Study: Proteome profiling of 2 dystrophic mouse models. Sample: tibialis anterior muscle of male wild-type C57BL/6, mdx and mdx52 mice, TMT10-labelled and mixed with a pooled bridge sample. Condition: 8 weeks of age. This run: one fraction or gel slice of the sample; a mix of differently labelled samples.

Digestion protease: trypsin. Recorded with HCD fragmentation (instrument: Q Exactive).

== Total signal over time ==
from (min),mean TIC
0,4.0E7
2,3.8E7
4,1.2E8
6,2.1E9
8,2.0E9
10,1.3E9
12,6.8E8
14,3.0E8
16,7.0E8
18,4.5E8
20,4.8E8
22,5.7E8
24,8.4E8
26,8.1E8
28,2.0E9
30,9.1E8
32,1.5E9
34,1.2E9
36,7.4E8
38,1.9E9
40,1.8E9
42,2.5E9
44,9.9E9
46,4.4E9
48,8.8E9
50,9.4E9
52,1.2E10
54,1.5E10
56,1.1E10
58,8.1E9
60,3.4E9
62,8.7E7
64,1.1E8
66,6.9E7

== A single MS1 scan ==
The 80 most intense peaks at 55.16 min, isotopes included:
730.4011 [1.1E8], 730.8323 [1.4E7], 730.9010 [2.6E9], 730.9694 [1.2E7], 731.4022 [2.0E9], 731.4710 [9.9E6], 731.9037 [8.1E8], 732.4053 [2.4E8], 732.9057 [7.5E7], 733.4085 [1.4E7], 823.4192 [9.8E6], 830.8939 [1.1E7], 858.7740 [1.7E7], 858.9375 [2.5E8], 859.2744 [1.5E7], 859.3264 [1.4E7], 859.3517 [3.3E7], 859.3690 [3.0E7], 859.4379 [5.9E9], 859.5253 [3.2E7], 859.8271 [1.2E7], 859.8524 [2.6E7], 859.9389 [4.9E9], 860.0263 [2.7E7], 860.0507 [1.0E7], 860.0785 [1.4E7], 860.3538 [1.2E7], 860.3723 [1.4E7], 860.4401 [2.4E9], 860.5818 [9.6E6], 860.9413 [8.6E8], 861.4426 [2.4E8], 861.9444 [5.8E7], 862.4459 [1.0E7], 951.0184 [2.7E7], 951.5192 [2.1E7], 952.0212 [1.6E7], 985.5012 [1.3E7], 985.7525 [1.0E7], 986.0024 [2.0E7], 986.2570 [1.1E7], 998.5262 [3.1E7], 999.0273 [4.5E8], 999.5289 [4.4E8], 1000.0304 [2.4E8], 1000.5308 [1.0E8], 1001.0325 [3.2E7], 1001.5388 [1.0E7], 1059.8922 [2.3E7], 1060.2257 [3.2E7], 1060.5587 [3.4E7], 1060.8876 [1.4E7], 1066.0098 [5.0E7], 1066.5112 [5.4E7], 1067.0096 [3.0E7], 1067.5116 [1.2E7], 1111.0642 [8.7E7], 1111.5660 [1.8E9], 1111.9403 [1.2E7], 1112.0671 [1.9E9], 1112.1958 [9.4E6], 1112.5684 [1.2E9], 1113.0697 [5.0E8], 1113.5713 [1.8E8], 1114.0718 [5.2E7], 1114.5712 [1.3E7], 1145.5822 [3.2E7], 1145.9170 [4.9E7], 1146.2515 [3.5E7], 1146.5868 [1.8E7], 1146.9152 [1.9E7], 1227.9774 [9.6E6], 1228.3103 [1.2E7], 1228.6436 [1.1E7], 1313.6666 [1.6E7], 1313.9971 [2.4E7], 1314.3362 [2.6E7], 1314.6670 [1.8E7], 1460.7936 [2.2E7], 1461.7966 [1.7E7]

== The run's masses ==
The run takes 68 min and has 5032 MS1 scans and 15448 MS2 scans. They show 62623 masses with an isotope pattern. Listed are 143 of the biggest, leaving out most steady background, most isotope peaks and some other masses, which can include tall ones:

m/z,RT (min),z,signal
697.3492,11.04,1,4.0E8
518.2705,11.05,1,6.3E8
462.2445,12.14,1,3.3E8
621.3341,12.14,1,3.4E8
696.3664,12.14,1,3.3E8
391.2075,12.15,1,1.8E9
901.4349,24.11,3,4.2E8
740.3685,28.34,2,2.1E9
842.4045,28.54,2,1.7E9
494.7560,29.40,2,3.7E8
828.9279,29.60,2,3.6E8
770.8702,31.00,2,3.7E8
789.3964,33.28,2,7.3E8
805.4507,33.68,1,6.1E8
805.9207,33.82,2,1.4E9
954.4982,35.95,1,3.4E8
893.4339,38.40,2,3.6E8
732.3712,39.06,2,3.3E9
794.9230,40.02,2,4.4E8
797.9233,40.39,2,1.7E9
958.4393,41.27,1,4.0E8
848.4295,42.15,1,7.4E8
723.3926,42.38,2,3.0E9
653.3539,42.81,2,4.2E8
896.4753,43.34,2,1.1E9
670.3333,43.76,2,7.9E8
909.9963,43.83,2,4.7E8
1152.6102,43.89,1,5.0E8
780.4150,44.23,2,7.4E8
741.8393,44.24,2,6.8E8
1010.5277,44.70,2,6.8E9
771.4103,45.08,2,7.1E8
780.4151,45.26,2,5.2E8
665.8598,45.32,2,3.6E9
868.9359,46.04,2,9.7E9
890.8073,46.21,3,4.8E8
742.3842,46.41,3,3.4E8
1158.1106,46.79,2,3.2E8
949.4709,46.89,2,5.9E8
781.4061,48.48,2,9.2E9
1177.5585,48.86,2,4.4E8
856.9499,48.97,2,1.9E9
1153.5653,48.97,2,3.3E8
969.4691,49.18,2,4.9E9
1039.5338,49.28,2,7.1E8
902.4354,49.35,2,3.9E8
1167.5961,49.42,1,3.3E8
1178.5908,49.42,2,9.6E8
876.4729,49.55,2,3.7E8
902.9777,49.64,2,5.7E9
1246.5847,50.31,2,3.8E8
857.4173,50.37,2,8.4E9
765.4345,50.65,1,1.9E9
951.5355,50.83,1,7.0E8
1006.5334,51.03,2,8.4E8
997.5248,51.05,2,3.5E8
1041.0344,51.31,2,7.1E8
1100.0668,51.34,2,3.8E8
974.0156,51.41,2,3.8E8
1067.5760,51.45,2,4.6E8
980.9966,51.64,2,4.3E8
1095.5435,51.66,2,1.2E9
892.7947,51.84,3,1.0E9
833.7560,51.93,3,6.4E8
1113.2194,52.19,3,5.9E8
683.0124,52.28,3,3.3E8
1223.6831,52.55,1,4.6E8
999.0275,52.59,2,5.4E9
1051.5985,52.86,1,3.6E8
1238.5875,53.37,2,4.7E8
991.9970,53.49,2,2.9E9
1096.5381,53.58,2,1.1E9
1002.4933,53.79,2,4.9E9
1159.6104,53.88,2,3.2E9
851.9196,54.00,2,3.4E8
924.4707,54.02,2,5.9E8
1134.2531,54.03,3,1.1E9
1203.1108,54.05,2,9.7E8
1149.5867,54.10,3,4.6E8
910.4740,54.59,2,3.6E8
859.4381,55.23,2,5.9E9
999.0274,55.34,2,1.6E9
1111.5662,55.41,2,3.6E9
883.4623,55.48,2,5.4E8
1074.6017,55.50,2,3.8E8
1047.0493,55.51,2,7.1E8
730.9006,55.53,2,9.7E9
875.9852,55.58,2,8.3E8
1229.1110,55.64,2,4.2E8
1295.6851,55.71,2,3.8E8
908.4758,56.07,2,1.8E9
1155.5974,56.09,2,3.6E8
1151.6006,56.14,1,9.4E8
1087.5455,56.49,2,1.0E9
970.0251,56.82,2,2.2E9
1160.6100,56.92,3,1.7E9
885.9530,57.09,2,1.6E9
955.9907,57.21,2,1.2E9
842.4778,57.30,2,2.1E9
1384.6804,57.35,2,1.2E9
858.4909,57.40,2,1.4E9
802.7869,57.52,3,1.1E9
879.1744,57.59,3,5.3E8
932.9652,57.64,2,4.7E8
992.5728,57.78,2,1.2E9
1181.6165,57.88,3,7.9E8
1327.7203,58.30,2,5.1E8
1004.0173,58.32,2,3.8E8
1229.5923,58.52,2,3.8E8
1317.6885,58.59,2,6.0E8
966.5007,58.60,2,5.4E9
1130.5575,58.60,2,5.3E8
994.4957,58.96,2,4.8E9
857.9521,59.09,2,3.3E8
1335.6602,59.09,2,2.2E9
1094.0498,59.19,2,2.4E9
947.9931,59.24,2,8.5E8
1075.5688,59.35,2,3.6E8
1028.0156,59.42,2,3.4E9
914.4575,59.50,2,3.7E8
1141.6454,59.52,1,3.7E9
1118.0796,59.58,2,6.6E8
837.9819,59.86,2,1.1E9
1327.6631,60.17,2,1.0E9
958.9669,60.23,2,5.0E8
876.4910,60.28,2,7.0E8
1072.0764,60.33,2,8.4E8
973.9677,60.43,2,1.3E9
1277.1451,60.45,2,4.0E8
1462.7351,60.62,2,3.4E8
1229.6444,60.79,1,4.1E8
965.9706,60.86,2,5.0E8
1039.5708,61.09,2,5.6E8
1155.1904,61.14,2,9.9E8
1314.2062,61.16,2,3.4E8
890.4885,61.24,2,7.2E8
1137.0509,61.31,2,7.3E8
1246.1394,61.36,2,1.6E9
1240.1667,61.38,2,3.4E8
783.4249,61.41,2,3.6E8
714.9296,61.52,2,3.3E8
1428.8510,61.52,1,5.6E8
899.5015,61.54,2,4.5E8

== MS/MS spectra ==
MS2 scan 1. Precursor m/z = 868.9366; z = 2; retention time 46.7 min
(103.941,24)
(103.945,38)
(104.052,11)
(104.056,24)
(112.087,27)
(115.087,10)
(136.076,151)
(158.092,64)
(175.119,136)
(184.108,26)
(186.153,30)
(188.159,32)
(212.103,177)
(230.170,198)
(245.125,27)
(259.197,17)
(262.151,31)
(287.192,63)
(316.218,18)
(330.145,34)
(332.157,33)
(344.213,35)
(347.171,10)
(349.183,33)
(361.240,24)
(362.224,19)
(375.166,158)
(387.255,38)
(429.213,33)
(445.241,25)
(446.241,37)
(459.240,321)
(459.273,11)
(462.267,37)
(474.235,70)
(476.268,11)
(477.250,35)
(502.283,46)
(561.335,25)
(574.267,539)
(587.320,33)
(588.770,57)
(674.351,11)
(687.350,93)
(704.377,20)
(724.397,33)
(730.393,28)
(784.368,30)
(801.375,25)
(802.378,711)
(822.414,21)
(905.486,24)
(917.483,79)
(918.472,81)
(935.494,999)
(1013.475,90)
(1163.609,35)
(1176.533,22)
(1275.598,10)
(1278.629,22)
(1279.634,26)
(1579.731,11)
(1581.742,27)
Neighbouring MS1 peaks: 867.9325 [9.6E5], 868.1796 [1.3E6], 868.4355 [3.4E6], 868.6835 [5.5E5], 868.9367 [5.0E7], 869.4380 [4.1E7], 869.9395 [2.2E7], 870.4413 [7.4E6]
Likeliest peptide: (+229.16)-GGDDLDPNYVLSSR
How sure: 99%
Interpreted peaks: 175.119 (y1) | 262.151 (y2) | 349.183 (y3) | 462.267 (y4) | 561.335 (y5) | 724.397 (y6) | 935.494 (y8) | 1163.609 (y10) | 1278.629 (y11) | 287.192 (b1) | 344.213 (b2) | 459.240 (b3) | 574.267 (b4) | 687.350 (b5) | 802.378 (b6) | 1013.475 (b8) | 1176.533 (b9) | 1275.598 (b10) | 158.092 (y1-NH3) | 245.125 (y2-NH3) | 332.157 (y3-NH3) | 445.241 (y4-NH3) | 917.483 (y8-H2O) | 918.472 (y8-NH3) | 784.368 (b6-H2O) | 259.197 (a1) | 316.218 (a2) | 184.108 (int(PN-CO)) | 212.103 (int(PN)) | 375.166 (int(PNY)) | 474.235 (int(PNYV)) | 587.320 (int(PNYVL)) | 674.351 (int(PNYVLS)) | 112.087 (immonium R-NH3) | 136.076 (immonium Y) | 230.170 (whole tag) | 1279.634 (y11 M+1)

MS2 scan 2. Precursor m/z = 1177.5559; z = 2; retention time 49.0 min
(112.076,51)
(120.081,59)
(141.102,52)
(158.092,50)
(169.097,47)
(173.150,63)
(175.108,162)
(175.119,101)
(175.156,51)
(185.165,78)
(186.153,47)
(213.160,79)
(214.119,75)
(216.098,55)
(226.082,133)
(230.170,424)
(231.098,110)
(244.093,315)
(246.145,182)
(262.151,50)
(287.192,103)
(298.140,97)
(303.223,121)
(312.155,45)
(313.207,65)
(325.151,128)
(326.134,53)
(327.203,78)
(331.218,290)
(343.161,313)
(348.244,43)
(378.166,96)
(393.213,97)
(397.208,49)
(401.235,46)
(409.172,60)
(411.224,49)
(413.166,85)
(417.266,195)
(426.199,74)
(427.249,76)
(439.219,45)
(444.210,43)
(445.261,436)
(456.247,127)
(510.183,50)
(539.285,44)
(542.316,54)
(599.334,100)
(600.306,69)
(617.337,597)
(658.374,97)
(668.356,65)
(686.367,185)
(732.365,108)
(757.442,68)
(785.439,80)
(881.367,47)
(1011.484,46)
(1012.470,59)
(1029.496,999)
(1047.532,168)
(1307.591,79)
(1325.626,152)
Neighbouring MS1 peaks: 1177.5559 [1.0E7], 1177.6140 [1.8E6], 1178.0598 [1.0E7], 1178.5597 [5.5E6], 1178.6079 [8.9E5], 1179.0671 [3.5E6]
Likeliest peptide: (+229.16)-TNPGSVFDYDPAEDNIQSR
How sure: 99%
Interpreted peaks: 175.119 (y1) | 262.151 (y2) | 617.337 (y5) | 732.365 (y6) | 1029.496 (y9) | 1307.591 (y11) | 331.218 (b1) | 445.261 (b2) | 542.316 (b3) | 599.334 (b4) | 686.367 (b5) | 785.439 (b6) | 1047.532 (b8) | 1325.626 (b10) | 158.092 (y1-NH3) | 600.306 (y5-NH3) | 1011.484 (y9-H2O) | 427.249 (b2-H2O) | 668.356 (b5-H2O) | 303.223 (a1) | 417.266 (a2) | 658.374 (a5) | 757.442 (a6) | 141.102 (int(PA-CO)) | 169.097 (int(PA)) | 216.098 (int(QS)) | 298.140 (int(PAE)) | 343.161 (int(DNI)) | 413.166 (int(DPAE)) | 120.081 (immonium F) | 230.170 (whole tag)

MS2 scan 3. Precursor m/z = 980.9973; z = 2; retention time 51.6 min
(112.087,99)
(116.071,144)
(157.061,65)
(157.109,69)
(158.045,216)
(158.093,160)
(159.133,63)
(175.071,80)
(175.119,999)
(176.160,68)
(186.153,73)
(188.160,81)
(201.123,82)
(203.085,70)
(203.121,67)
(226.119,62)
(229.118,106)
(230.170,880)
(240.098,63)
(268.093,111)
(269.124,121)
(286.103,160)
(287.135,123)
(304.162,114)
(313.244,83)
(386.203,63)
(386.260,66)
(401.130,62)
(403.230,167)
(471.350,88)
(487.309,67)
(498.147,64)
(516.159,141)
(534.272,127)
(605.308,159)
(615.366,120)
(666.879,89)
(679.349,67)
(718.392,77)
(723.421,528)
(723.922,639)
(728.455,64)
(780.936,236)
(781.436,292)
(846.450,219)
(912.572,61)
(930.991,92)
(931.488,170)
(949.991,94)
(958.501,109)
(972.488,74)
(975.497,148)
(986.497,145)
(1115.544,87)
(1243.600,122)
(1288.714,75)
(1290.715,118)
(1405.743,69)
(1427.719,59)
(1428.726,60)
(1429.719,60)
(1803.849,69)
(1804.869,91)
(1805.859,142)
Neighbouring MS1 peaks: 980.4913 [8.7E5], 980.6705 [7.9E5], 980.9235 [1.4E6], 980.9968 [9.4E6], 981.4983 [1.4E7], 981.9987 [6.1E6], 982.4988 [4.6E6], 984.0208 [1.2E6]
Likeliest peptide: (+229.16)-GQDDLK(+100.02)EQLAMVER
How sure: 90%
Interpreted peaks: 175.119 (y1) | 304.162 (y2) | 403.230 (y3) | 534.272 (y4) | 605.308 (y5) | 718.392 (y6) | 846.450 (y7) | 975.497 (y8) | 986.497 (b6) | 1115.544 (b7) | 1243.600 (b8) | 1427.719 (b10) | 157.109 (y1-H2O) | 158.093 (y1-NH3) | 287.135 (y2-NH3) | 386.203 (y3-NH3) | 958.501 (a6) | 972.488 (precursor-NH3^2) | 112.087 (immonium R-NH3) | 230.170 (whole tag) | 1428.726 (b10 M+1) | 1429.719 (b10 M+2)

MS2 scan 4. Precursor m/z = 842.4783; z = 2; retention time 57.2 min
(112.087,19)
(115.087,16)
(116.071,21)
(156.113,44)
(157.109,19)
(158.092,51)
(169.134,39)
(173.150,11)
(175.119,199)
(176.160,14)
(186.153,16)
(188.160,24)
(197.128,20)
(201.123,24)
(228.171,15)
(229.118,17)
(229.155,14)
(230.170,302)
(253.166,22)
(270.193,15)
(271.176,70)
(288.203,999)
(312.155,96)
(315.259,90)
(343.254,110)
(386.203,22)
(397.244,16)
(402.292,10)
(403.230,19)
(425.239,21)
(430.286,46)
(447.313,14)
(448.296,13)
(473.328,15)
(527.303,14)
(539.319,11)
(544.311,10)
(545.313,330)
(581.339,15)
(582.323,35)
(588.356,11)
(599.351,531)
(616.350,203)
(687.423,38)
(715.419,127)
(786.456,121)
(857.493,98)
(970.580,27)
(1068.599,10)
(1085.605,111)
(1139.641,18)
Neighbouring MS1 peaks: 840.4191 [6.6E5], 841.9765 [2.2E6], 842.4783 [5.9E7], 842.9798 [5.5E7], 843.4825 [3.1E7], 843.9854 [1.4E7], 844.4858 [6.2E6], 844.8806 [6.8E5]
Likeliest peptide: (+229.16)-ISDAVAALDPVDLR
How sure: 99%
Interpreted peaks: 175.119 (y1) | 288.203 (y2) | 403.230 (y3) | 599.351 (y5) | 1068.599 (y10) | 1139.641 (y11) | 343.254 (b1) | 430.286 (b2) | 545.313 (b3) | 616.350 (b4) | 715.419 (b5) | 786.456 (b6) | 857.493 (b7) | 970.580 (b8) | 1085.605 (b9) | 157.109 (y1-H2O) | 158.092 (y1-NH3) | 270.193 (y2-H2O) | 271.176 (y2-NH3) | 386.203 (y3-NH3) | 581.339 (y5-H2O) | 582.323 (y5-NH3) | 527.303 (b3-H2O) | 315.259 (a1) | 402.292 (a2) | 588.356 (a4) | 687.423 (a5) | 169.134 (int(PV-CO)) | 197.128 (int(PV)) | 201.123 (int(LD-CO)) | 229.118 (int(LD)) | 312.155 (int(DPV)) | 425.239 (int(LDPV)) | 112.087 (immonium R-NH3) | 230.170 (whole tag)

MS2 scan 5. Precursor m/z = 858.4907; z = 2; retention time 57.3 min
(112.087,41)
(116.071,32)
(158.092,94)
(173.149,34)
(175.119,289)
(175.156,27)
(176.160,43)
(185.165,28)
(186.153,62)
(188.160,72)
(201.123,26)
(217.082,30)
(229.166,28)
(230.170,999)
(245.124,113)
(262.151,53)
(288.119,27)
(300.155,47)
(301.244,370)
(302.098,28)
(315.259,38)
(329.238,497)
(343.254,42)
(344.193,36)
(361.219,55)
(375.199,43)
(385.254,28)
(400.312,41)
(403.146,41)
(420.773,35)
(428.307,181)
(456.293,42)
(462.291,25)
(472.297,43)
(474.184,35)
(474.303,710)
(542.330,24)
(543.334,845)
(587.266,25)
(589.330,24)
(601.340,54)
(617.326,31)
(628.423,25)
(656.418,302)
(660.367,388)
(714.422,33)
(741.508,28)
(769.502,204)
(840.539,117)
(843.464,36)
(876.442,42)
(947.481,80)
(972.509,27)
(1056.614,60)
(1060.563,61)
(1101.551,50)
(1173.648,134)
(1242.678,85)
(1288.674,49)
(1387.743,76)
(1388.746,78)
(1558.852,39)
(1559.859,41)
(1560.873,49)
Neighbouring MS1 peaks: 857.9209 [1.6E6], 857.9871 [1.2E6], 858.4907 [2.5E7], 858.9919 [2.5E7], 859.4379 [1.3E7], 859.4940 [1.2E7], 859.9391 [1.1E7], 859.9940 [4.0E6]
Likeliest peptide: (+229.16)-VVDLLATDADIVSR
How sure: 99%
Interpreted peaks: 175.119 (y1) | 262.151 (y2) | 361.219 (y3) | 474.303 (y4) | 589.330 (y5) | 660.367 (y6) | 876.442 (y8) | 947.481 (y9) | 1060.563 (y10) | 1173.648 (y11) | 1288.674 (y12) | 1387.743 (y13) | 329.238 (b1) | 428.307 (b2) | 543.334 (b3) | 656.418 (b4) | 769.502 (b5) | 840.539 (b6) | 1056.614 (b8) | 1242.678 (b10) | 158.092 (y1-NH3) | 245.124 (y2-NH3) | 344.193 (y3-NH3) | 456.293 (y4-H2O) | 301.244 (a1) | 400.312 (a2) | 628.423 (a4) | 741.508 (a5) | 217.082 (int(TD)) | 288.119 (int(ATD)) | 300.155 (int(ADI)) | 302.098 (int(DAD)) | 403.146 (int(TDAD)) | 112.087 (immonium R-NH3) | 230.170 (whole tag) | 1388.746 (y13 M+1)
Further peaks fit a co-eluting peptide: (+229.16)-IEELEEEIEAER (2+, m/z 859.44): 375.199 (y3) | 472.297 (b2) | 601.340 (b3) | 617.326 (y5) | 714.422 (b4) | 843.464 (b5) | 972.509 (b6) | 1101.551 (b7)

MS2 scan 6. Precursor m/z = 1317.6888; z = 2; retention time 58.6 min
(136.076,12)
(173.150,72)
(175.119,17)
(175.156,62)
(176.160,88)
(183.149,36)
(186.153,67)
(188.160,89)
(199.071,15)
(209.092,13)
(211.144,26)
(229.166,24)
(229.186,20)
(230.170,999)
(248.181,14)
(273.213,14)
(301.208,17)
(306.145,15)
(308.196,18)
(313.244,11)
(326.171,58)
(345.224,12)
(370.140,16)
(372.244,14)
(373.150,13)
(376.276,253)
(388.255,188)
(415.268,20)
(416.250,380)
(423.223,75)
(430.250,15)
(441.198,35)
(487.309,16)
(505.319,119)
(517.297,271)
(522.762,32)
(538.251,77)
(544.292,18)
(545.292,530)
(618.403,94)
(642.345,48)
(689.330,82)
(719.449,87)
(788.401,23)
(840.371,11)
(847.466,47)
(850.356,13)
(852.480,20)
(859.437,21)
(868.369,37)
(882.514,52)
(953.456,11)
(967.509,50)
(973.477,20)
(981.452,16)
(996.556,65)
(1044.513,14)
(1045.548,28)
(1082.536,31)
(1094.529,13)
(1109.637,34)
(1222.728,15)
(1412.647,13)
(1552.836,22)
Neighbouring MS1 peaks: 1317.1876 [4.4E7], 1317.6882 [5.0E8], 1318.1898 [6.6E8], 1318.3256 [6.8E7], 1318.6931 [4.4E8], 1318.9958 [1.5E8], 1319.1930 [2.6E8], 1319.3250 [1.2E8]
Likeliest peptide: (+229.16)-WEPPLDDGGSEIINYTLEK(+229.16)
How sure: 99%
Interpreted peaks: 376.276 (y1) | 505.319 (y2) | 618.403 (y3) | 719.449 (y4) | 882.514 (y5) | 996.556 (y6) | 1109.637 (y7) | 1222.728 (y8) | 1552.836 (y12) | 1045.548 (y17^2) | 416.250 (b1) | 545.292 (b2) | 642.345 (b3) | 852.480 (b5) | 967.509 (b6) | 1082.536 (b7) | 1412.647 (b11) | 487.309 (y2-H2O) | 388.255 (a1) | 517.297 (a2) | 183.149 (int(PL-CO)) | 211.144 (int(PL)) | 308.196 (int(PPL)) | 326.171 (int(PLD)) | 423.223 (int(PPLD)) | 441.198 (int(PLDD)) | 538.251 (int(PPLDD)) | 136.076 (immonium Y) | 230.170 (whole tag)

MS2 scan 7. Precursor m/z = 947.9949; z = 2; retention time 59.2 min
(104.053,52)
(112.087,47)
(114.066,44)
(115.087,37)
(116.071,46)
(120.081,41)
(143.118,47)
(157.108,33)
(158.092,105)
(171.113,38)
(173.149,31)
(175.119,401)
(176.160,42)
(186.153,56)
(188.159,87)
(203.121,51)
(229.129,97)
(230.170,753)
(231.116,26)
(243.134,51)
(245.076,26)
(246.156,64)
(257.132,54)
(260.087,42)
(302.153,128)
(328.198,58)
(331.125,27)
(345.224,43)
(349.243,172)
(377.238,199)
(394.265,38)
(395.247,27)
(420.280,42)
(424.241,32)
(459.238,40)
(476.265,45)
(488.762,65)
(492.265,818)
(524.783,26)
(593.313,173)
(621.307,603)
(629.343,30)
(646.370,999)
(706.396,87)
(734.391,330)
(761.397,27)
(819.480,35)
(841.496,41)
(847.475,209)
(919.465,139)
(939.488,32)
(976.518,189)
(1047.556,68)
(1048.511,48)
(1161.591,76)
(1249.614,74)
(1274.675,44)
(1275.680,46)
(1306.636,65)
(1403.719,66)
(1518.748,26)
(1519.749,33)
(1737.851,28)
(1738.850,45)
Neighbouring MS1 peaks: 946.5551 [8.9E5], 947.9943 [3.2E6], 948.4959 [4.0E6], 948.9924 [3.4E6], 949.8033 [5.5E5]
Likeliest peptide: (+229.16)-FDEILEASDGIMVAR
How sure: 99%
Interpreted peaks: 175.119 (y1) | 246.156 (y2) | 345.224 (y3) | 476.265 (y4) | 646.370 (y6) | 761.397 (y7) | 919.465 (y9) | 1048.511 (y10) | 1161.591 (y11) | 1274.675 (y12) | 1403.719 (y13) | 1518.748 (y14) | 377.238 (b1) | 492.265 (b2) | 621.307 (b3) | 734.391 (b4) | 847.475 (b5) | 976.518 (b6) | 1047.556 (b7) | 1249.614 (b9) | 1306.636 (b10) | 157.108 (y1-H2O) | 158.092 (y1-NH3) | 229.129 (y2-NH3) | 328.198 (y3-NH3) | 459.238 (y4-NH3) | 629.343 (y6-NH3) | 349.243 (a1) | 593.313 (a3) | 706.396 (a4) | 819.480 (a5) | 143.118 (int(GI-CO)) | 171.113 (int(GI)) | 203.121 (int(MV-CO)) | 231.116 (int(MV)) | 243.134 (int(EI)) | 245.076 (int(DE)) | 260.087 (int(SDG)) | 302.153 (int(GIM)) | 331.125 (int(ASDG)) | 104.053 (immonium M) | 112.087 (immonium R-NH3) | 120.081 (immonium F) | 230.170 (whole tag) | 1275.680 (y12 M+1) | 1519.749 (y14 M+1)

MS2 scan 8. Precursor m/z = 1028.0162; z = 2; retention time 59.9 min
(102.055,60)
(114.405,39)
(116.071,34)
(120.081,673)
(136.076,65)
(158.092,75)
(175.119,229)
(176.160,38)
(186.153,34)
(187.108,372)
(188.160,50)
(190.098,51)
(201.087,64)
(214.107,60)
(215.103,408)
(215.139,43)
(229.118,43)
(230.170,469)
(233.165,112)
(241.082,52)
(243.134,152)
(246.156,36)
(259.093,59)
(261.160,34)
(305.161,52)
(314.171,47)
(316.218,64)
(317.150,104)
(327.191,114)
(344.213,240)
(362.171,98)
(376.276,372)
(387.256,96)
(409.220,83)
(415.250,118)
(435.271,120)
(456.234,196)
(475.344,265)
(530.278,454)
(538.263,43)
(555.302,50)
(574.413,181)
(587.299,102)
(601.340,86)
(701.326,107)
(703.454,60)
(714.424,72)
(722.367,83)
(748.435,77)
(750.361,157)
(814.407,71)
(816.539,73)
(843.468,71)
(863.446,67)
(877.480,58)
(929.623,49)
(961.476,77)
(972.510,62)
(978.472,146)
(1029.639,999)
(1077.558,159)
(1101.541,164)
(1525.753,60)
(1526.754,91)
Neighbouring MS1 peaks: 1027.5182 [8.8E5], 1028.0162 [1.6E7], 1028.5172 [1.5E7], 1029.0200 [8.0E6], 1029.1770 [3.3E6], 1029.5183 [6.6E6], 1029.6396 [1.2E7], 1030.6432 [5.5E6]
Likeliest peptide: (+229.16)-NADGYIDAEELAEIFR
How sure: 99%
Interpreted peaks: 175.119 (y1) | 435.271 (y3) | 748.435 (y6) | 877.480 (y7) | 1077.558 (y9) | 1525.753 (y13) | 344.213 (b1) | 415.250 (b2) | 530.278 (b3) | 587.299 (b4) | 750.361 (b5) | 863.446 (b6) | 978.472 (b7) | 158.092 (y1-NH3) | 305.161 (y2-NH3) | 316.218 (a1) | 387.256 (a2) | 722.367 (a5) | 314.171 (int(ELA)) | 102.055 (immonium E) | 120.081 (immonium F) | 136.076 (immonium Y) | 230.170 (whole tag) | 1526.754 (y13 M+1)

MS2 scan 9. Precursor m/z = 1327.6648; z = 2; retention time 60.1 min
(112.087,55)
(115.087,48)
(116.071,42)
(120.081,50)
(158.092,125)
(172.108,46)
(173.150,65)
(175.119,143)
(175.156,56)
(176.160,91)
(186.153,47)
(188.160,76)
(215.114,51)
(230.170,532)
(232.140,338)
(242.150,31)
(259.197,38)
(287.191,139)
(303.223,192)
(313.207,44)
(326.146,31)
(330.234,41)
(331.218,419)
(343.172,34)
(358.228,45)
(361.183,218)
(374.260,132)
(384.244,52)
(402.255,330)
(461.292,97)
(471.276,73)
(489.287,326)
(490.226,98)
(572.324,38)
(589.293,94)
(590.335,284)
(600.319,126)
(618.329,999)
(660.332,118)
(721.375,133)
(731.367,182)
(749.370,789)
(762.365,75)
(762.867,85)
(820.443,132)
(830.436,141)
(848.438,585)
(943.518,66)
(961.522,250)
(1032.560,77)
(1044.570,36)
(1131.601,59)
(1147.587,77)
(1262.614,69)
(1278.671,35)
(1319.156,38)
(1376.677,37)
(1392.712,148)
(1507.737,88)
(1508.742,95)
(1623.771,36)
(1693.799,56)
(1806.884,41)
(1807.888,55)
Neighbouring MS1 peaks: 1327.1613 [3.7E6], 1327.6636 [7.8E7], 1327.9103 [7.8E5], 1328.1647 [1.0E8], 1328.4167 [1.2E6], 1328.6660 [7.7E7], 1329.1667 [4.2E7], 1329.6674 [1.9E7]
Likeliest peptide: (+229.16)-TASEMVLADDNFSTIVAAVEEGR
How sure: 99%
Interpreted peaks: 175.119 (y1) | 232.140 (y2) | 361.183 (y3) | 490.226 (y4) | 589.293 (y5) | 660.332 (y6) | 731.367 (y7) | 830.436 (y8) | 943.518 (y9) | 1044.570 (y10) | 1131.601 (y11) | 1278.671 (y12) | 1392.712 (y13) | 1507.737 (y14) | 1693.799 (y16) | 1806.884 (y17) | 331.218 (b1) | 402.255 (b2) | 489.287 (b3) | 618.329 (b4) | 749.370 (b5) | 848.438 (b6) | 961.522 (b7) | 1032.560 (b8) | 1147.587 (b9) | 1262.614 (b10) | 158.092 (y1-NH3) | 215.114 (y2-NH3) | 343.172 (y3-H2O) | 384.244 (b2-H2O) | 471.276 (b3-H2O) | 600.319 (b4-H2O) | 303.223 (a1) | 374.260 (a2) | 461.292 (a3) | 590.335 (a4) | 721.375 (a5) | 820.443 (a6) | 1319.156 (precursor-NH3^2) | 242.150 (int(VAA)) | 112.087 (immonium R-NH3) | 120.081 (immonium F) | 230.170 (whole tag) | 1508.742 (y14 M+1) | 1807.888 (y17 M+1)

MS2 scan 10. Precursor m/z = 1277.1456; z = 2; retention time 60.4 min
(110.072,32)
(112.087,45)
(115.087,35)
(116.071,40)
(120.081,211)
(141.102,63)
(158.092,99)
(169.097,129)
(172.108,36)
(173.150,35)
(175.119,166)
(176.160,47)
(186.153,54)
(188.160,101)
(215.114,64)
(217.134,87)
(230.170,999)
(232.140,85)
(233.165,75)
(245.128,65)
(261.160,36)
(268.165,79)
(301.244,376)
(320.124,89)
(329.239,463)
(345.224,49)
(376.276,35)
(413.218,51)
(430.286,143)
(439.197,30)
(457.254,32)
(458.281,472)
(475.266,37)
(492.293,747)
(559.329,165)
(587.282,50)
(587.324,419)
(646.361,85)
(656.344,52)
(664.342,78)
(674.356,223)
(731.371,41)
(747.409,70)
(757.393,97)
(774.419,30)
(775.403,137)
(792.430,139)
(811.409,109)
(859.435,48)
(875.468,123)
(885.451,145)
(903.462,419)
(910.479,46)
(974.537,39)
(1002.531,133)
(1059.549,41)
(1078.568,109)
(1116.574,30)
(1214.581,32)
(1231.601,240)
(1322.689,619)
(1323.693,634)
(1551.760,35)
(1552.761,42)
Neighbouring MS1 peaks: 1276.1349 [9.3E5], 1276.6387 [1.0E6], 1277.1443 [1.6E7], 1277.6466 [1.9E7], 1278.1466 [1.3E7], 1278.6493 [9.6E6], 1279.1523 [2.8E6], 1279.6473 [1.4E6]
Likeliest peptide: (+229.16)-VEESTQVGGDPFPAVFGDFLGR
How sure: 99%
Interpreted peaks: 175.119 (y1) | 232.140 (y2) | 345.224 (y3) | 492.293 (y4) | 664.342 (y6) | 811.409 (y7) | 910.479 (y8) | 1078.568 (y10) | 1322.689 (y12) | 1551.760 (y15) | 329.239 (b1) | 458.281 (b2) | 587.324 (b3) | 674.356 (b4) | 775.403 (b5) | 903.462 (b6) | 1002.531 (b7) | 1059.549 (b8) | 1116.574 (b9) | 1231.601 (b10) | 158.092 (y1-NH3) | 215.114 (y2-NH3) | 475.266 (y4-NH3) | 656.344 (b4-H2O) | 757.393 (b5-H2O) | 885.451 (b6-H2O) | 1214.581 (b10-NH3) | 301.244 (a1) | 430.286 (a2) | 559.329 (a3) | 646.361 (a4) | 747.409 (a5) | 875.468 (a6) | 974.537 (a7) | 141.102 (int(PA-CO)) | 169.097 (int(PA)) | 217.134 (int(PF-CO)) | 233.165 (int(FL-CO)) | 245.128 (int(PF)) | 261.160 (int(FL)) | 268.165 (int(PAV)) | 320.124 (int(FGD)) | 413.218 (int(PFPA)) | 587.282 (int(PAVFGD)) | 112.087 (immonium R-NH3) | 120.081 (immonium F) | 230.170 (whole tag) | 1323.693 (y12 M+1) | 1552.761 (y15 M+1)

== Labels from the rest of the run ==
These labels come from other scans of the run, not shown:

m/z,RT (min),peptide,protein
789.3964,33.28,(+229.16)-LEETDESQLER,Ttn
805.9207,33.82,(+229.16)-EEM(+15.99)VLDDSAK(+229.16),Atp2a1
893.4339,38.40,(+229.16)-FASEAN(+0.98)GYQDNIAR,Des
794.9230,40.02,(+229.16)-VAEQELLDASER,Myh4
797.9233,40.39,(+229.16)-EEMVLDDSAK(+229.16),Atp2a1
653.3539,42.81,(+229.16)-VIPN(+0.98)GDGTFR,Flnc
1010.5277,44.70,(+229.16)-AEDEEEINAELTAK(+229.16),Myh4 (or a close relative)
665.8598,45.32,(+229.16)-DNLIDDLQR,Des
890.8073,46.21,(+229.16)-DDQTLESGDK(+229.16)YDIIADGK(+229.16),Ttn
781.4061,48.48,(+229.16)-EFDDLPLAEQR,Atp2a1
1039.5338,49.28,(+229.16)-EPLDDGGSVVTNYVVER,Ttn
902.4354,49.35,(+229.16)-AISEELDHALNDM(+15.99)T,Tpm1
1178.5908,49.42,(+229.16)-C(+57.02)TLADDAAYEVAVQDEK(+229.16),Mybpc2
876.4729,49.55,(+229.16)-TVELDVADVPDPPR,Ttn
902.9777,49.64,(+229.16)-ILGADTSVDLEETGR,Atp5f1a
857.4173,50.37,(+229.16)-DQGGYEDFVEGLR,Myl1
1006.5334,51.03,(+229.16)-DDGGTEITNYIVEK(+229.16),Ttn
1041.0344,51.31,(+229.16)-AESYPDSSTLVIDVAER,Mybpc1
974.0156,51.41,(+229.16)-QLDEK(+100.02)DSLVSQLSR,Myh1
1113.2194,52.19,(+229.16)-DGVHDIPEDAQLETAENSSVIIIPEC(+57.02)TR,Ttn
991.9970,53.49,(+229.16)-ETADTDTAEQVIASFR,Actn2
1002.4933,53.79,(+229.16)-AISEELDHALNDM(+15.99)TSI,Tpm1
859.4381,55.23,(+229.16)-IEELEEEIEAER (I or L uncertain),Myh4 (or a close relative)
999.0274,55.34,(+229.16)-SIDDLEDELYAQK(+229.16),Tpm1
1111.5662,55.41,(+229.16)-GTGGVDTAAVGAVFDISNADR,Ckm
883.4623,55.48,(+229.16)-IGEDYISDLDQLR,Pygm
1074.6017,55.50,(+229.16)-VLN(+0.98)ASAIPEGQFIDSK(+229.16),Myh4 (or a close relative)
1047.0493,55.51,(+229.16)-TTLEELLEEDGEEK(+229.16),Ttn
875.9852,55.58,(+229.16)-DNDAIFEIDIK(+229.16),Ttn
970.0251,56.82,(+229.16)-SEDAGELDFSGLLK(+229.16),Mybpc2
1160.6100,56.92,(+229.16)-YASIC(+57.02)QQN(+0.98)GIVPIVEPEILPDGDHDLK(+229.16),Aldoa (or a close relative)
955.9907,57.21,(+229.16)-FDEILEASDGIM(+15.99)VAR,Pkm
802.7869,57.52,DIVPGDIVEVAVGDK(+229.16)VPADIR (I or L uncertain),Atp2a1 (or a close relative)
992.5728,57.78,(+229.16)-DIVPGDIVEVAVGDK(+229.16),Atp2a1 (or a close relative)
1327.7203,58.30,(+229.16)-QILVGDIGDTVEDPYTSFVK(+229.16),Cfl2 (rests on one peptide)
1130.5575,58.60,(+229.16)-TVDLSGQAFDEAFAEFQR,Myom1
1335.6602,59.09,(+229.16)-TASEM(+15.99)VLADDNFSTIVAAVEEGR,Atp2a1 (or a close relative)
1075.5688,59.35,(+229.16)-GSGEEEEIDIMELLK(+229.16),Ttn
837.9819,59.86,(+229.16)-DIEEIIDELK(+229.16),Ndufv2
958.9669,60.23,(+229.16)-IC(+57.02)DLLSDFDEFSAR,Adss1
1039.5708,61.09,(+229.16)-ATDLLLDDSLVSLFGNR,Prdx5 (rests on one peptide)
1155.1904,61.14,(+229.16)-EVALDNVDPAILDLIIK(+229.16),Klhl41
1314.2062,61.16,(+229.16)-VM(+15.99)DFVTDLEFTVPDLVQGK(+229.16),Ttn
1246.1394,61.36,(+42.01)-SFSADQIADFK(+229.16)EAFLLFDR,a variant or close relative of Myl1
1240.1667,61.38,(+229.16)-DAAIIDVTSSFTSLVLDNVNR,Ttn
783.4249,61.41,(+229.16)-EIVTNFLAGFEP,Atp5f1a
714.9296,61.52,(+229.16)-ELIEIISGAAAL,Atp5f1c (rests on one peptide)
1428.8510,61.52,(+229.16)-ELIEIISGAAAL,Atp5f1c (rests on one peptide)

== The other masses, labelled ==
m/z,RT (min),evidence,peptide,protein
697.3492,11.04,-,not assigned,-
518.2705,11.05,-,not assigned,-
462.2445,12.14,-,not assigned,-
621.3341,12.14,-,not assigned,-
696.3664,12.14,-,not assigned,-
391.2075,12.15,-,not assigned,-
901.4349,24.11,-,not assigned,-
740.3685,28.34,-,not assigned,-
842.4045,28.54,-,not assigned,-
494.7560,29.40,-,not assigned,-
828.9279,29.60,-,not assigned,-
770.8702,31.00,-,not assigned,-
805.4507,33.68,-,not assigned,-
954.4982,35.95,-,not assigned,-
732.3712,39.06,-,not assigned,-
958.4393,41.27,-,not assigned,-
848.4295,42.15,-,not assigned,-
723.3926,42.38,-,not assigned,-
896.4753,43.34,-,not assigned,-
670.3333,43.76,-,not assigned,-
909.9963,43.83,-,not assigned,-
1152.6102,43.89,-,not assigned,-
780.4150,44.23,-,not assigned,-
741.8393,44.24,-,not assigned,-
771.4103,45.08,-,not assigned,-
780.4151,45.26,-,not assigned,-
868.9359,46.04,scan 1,(+229.16)-GGDDLDPNYVLSSR,Ckm (or a close relative)
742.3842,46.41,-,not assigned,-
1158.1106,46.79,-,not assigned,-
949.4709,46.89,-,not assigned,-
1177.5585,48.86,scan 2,(+229.16)-TNPGSVFDYDPAEDNIQSR,Neb
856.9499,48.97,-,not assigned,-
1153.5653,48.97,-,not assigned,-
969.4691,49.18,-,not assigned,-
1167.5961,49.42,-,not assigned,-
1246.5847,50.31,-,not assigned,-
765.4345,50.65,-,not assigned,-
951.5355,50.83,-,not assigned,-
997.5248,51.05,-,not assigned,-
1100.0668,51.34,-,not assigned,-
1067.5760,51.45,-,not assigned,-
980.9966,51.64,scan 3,(+229.16)-GQDDLK(+100.02)EQLAMVER,Myh4
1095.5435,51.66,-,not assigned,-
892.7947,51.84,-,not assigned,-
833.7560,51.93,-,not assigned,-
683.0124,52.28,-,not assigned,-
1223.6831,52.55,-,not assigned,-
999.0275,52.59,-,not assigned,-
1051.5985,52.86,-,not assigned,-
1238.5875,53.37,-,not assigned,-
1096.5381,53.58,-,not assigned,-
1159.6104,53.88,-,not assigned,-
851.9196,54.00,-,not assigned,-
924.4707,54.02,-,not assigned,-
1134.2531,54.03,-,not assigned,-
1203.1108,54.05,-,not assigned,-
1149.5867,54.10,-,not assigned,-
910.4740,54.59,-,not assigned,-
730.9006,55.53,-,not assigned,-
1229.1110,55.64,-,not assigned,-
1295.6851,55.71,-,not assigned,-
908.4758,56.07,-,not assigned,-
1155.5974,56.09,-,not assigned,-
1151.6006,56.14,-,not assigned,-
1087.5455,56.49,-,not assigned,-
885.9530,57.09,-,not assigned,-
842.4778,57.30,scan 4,(+229.16)-ISDAVAALDPVDLR,Myom2
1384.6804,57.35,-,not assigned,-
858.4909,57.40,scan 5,(+229.16)-VVDLLATDADIVSR,Adss1
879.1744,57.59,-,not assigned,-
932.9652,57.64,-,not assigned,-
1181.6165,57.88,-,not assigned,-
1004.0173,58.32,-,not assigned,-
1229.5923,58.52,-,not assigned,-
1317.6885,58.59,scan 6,(+229.16)-WEPPLDDGGSEIINYTLEK(+229.16),Ttn
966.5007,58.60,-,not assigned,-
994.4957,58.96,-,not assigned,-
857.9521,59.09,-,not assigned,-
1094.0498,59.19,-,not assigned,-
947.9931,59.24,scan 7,(+229.16)-FDEILEASDGIMVAR,Pkm
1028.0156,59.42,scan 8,(+229.16)-NADGYIDAEELAEIFR,Tnnc2
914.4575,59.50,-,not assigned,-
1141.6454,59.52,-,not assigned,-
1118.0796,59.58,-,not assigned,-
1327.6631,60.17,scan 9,(+229.16)-TASEMVLADDNFSTIVAAVEEGR,Atp2a1 (or a close relative)
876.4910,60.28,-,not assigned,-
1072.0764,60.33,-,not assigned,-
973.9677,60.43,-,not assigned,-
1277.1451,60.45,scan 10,(+229.16)-VEESTQVGGDPFPAVFGDFLGR,Flnc
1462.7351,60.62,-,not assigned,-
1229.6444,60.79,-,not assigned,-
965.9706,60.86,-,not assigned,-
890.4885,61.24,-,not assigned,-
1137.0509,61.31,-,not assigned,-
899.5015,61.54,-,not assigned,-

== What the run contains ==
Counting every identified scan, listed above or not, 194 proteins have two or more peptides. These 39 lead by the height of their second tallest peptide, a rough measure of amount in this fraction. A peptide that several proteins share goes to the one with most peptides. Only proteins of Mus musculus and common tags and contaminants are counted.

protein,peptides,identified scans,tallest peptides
"Myosin-4 (Myh4, Q5SX39)",62,133,9.2E9 8.5E9 6.8E9
"Creatine kinase M-type (Ckm, P07310)",7,30,9.7E9 4.5E9 3.6E9
"Sarcoplasmic/endoplasmic reticulum calcium ATPase 1 (Atp2a1, Q8R429)",22,59,9.2E9 2.2E9 1.7E9
"Tropomyosin alpha-1 chain (Tpm1, P58771)",12,28,4.9E9 1.6E9 3.9E8
"Myosin light chain 1/3, skeletal muscle isoform (Myl1, P05977)",8,14,8.4E9 1.6E9 9.4E7
"Myosin-binding protein C, fast-type (Mybpc2, Q5XKE0)",10,15,2.2E9 9.6E8 3.6E7
"Titin (Ttn, A2ASS6)",133,180,8.4E8 8.3E8 7.3E8
"Adenylosuccinate synthetase isozyme 1 (Adss1, P28650)",2,2,1.4E9 5.0E8
"Filamin-C (Flnc, Q8VHX6)",14,18,4.2E8 4.0E8 1.4E8
"Desmin (Des, P31001)",12,19,3.6E9 3.6E8 1.5E8
"ATP synthase F(1) complex subunit alpha, mitochondrial (Atp5f1a, Q03265)",6,13,5.7E9 3.6E8 2.5E7
"Pyruvate kinase PKM (Pkm, P52480)",7,14,1.2E9 3.1E8 4.3E7
"Nebulin (Neb, A0A571BF58)",19,20,4.4E8 1.9E8 7.2E7
"Vimentin (Vim, P20152)",4,6,2.3E8 1.9E8 1.7E8
"Myosin-binding protein C, slow-type (Mybpc1, Q6P6L5)",8,16,7.1E8 1.6E8 5.1E7
"Kelch-like protein 41 (Klhl41, A2AUC9)",4,5,9.9E8 1.3E8 9.9E6
"Myosin regulatory light chain 11 (Myl11, P97457)",10,14,1.3E8 1.0E8 6.3E7
"Myosin-1 (Myh1, Q5SX40)",16,20,3.8E8 9.4E7 5.3E7
"Phosphoglucomutase-1 (Pgm1, Q9D0F9)",4,10,2.4E8 6.7E7 4.4E7
"Non-selective voltage-gated ion channel VDAC1 (Vdac1, Q60932)",2,10,2.2E8 6.5E7
"Protein disulfide-isomerase (P4hb, P09103)",2,3,8.9E7 6.5E7
"Endoplasmic reticulum chaperone BiP (Hspa5, P20029)",2,3,7.5E7 6.1E7
"Collagen alpha-3(VI) chain (Col6a3, E9PWQ3)",8,9,5.8E7 5.7E7 4.6E7
"Beta-enolase (Eno3, P21550)",3,5,7.5E7 5.6E7 2.7E6
"3-ketoacyl-CoA thiolase, mitochondrial (Acaa2, Q8BWT1)",2,5,5.7E7 5.6E7
"Myomesin-1 (Myom1, Q62234)",7,11,5.3E8 5.5E7 5.5E6
"Alpha-actinin-3 (Actn3, O88990)",8,11,8.8E7 5.0E7 4.8E7
"Sodium/potassium-transporting ATPase subunit alpha-2 (Atp1a2, Q6PIE5)",2,4,1.4E8 4.8E7
"Adenylate kinase isoenzyme 1 (Ak1, Q9R0Y5)",4,8,3.2E8 4.6E7 4.7E6
"Voltage-dependent calcium channel subunit alpha-2/delta-1 (Cacna2d1, O08532)",3,3,4.5E7 4.5E7 3.9E6
"Caveolae-associated protein 4 (Cavin4, A2AMM0)",2,2,4.9E7 4.3E7
"Obscurin (Obscn, A2AAJ9)",10,13,2.9E8 4.1E7 2.3E7
"Actin, alpha skeletal muscle (Acta1, P68134)",9,16,5.9E7 4.0E7 1.6E7
"Laminin subunit beta-1 (Lamb1, P02469)",2,2,7.2E7 4.0E7
"Myomesin 2 (Myom2, Q14BI5)",5,8,2.1E9 3.6E7 1.1E7
"Calmodulin-1 (Calm1, P0DP26)",4,8,2.6E8 3.1E7 4.1E6
"Creatine kinase B-type (Ckb, Q04447)",2,4,1.2E8 3.1E7
"Alpha-actinin-2 (Actn2, Q9JI91)",6,10,2.9E9 2.9E7 2.5E7
"Transitional endoplasmic reticulum ATPase (Vcp, Q01853)",5,6,1.1E8 2.9E7 7.7E6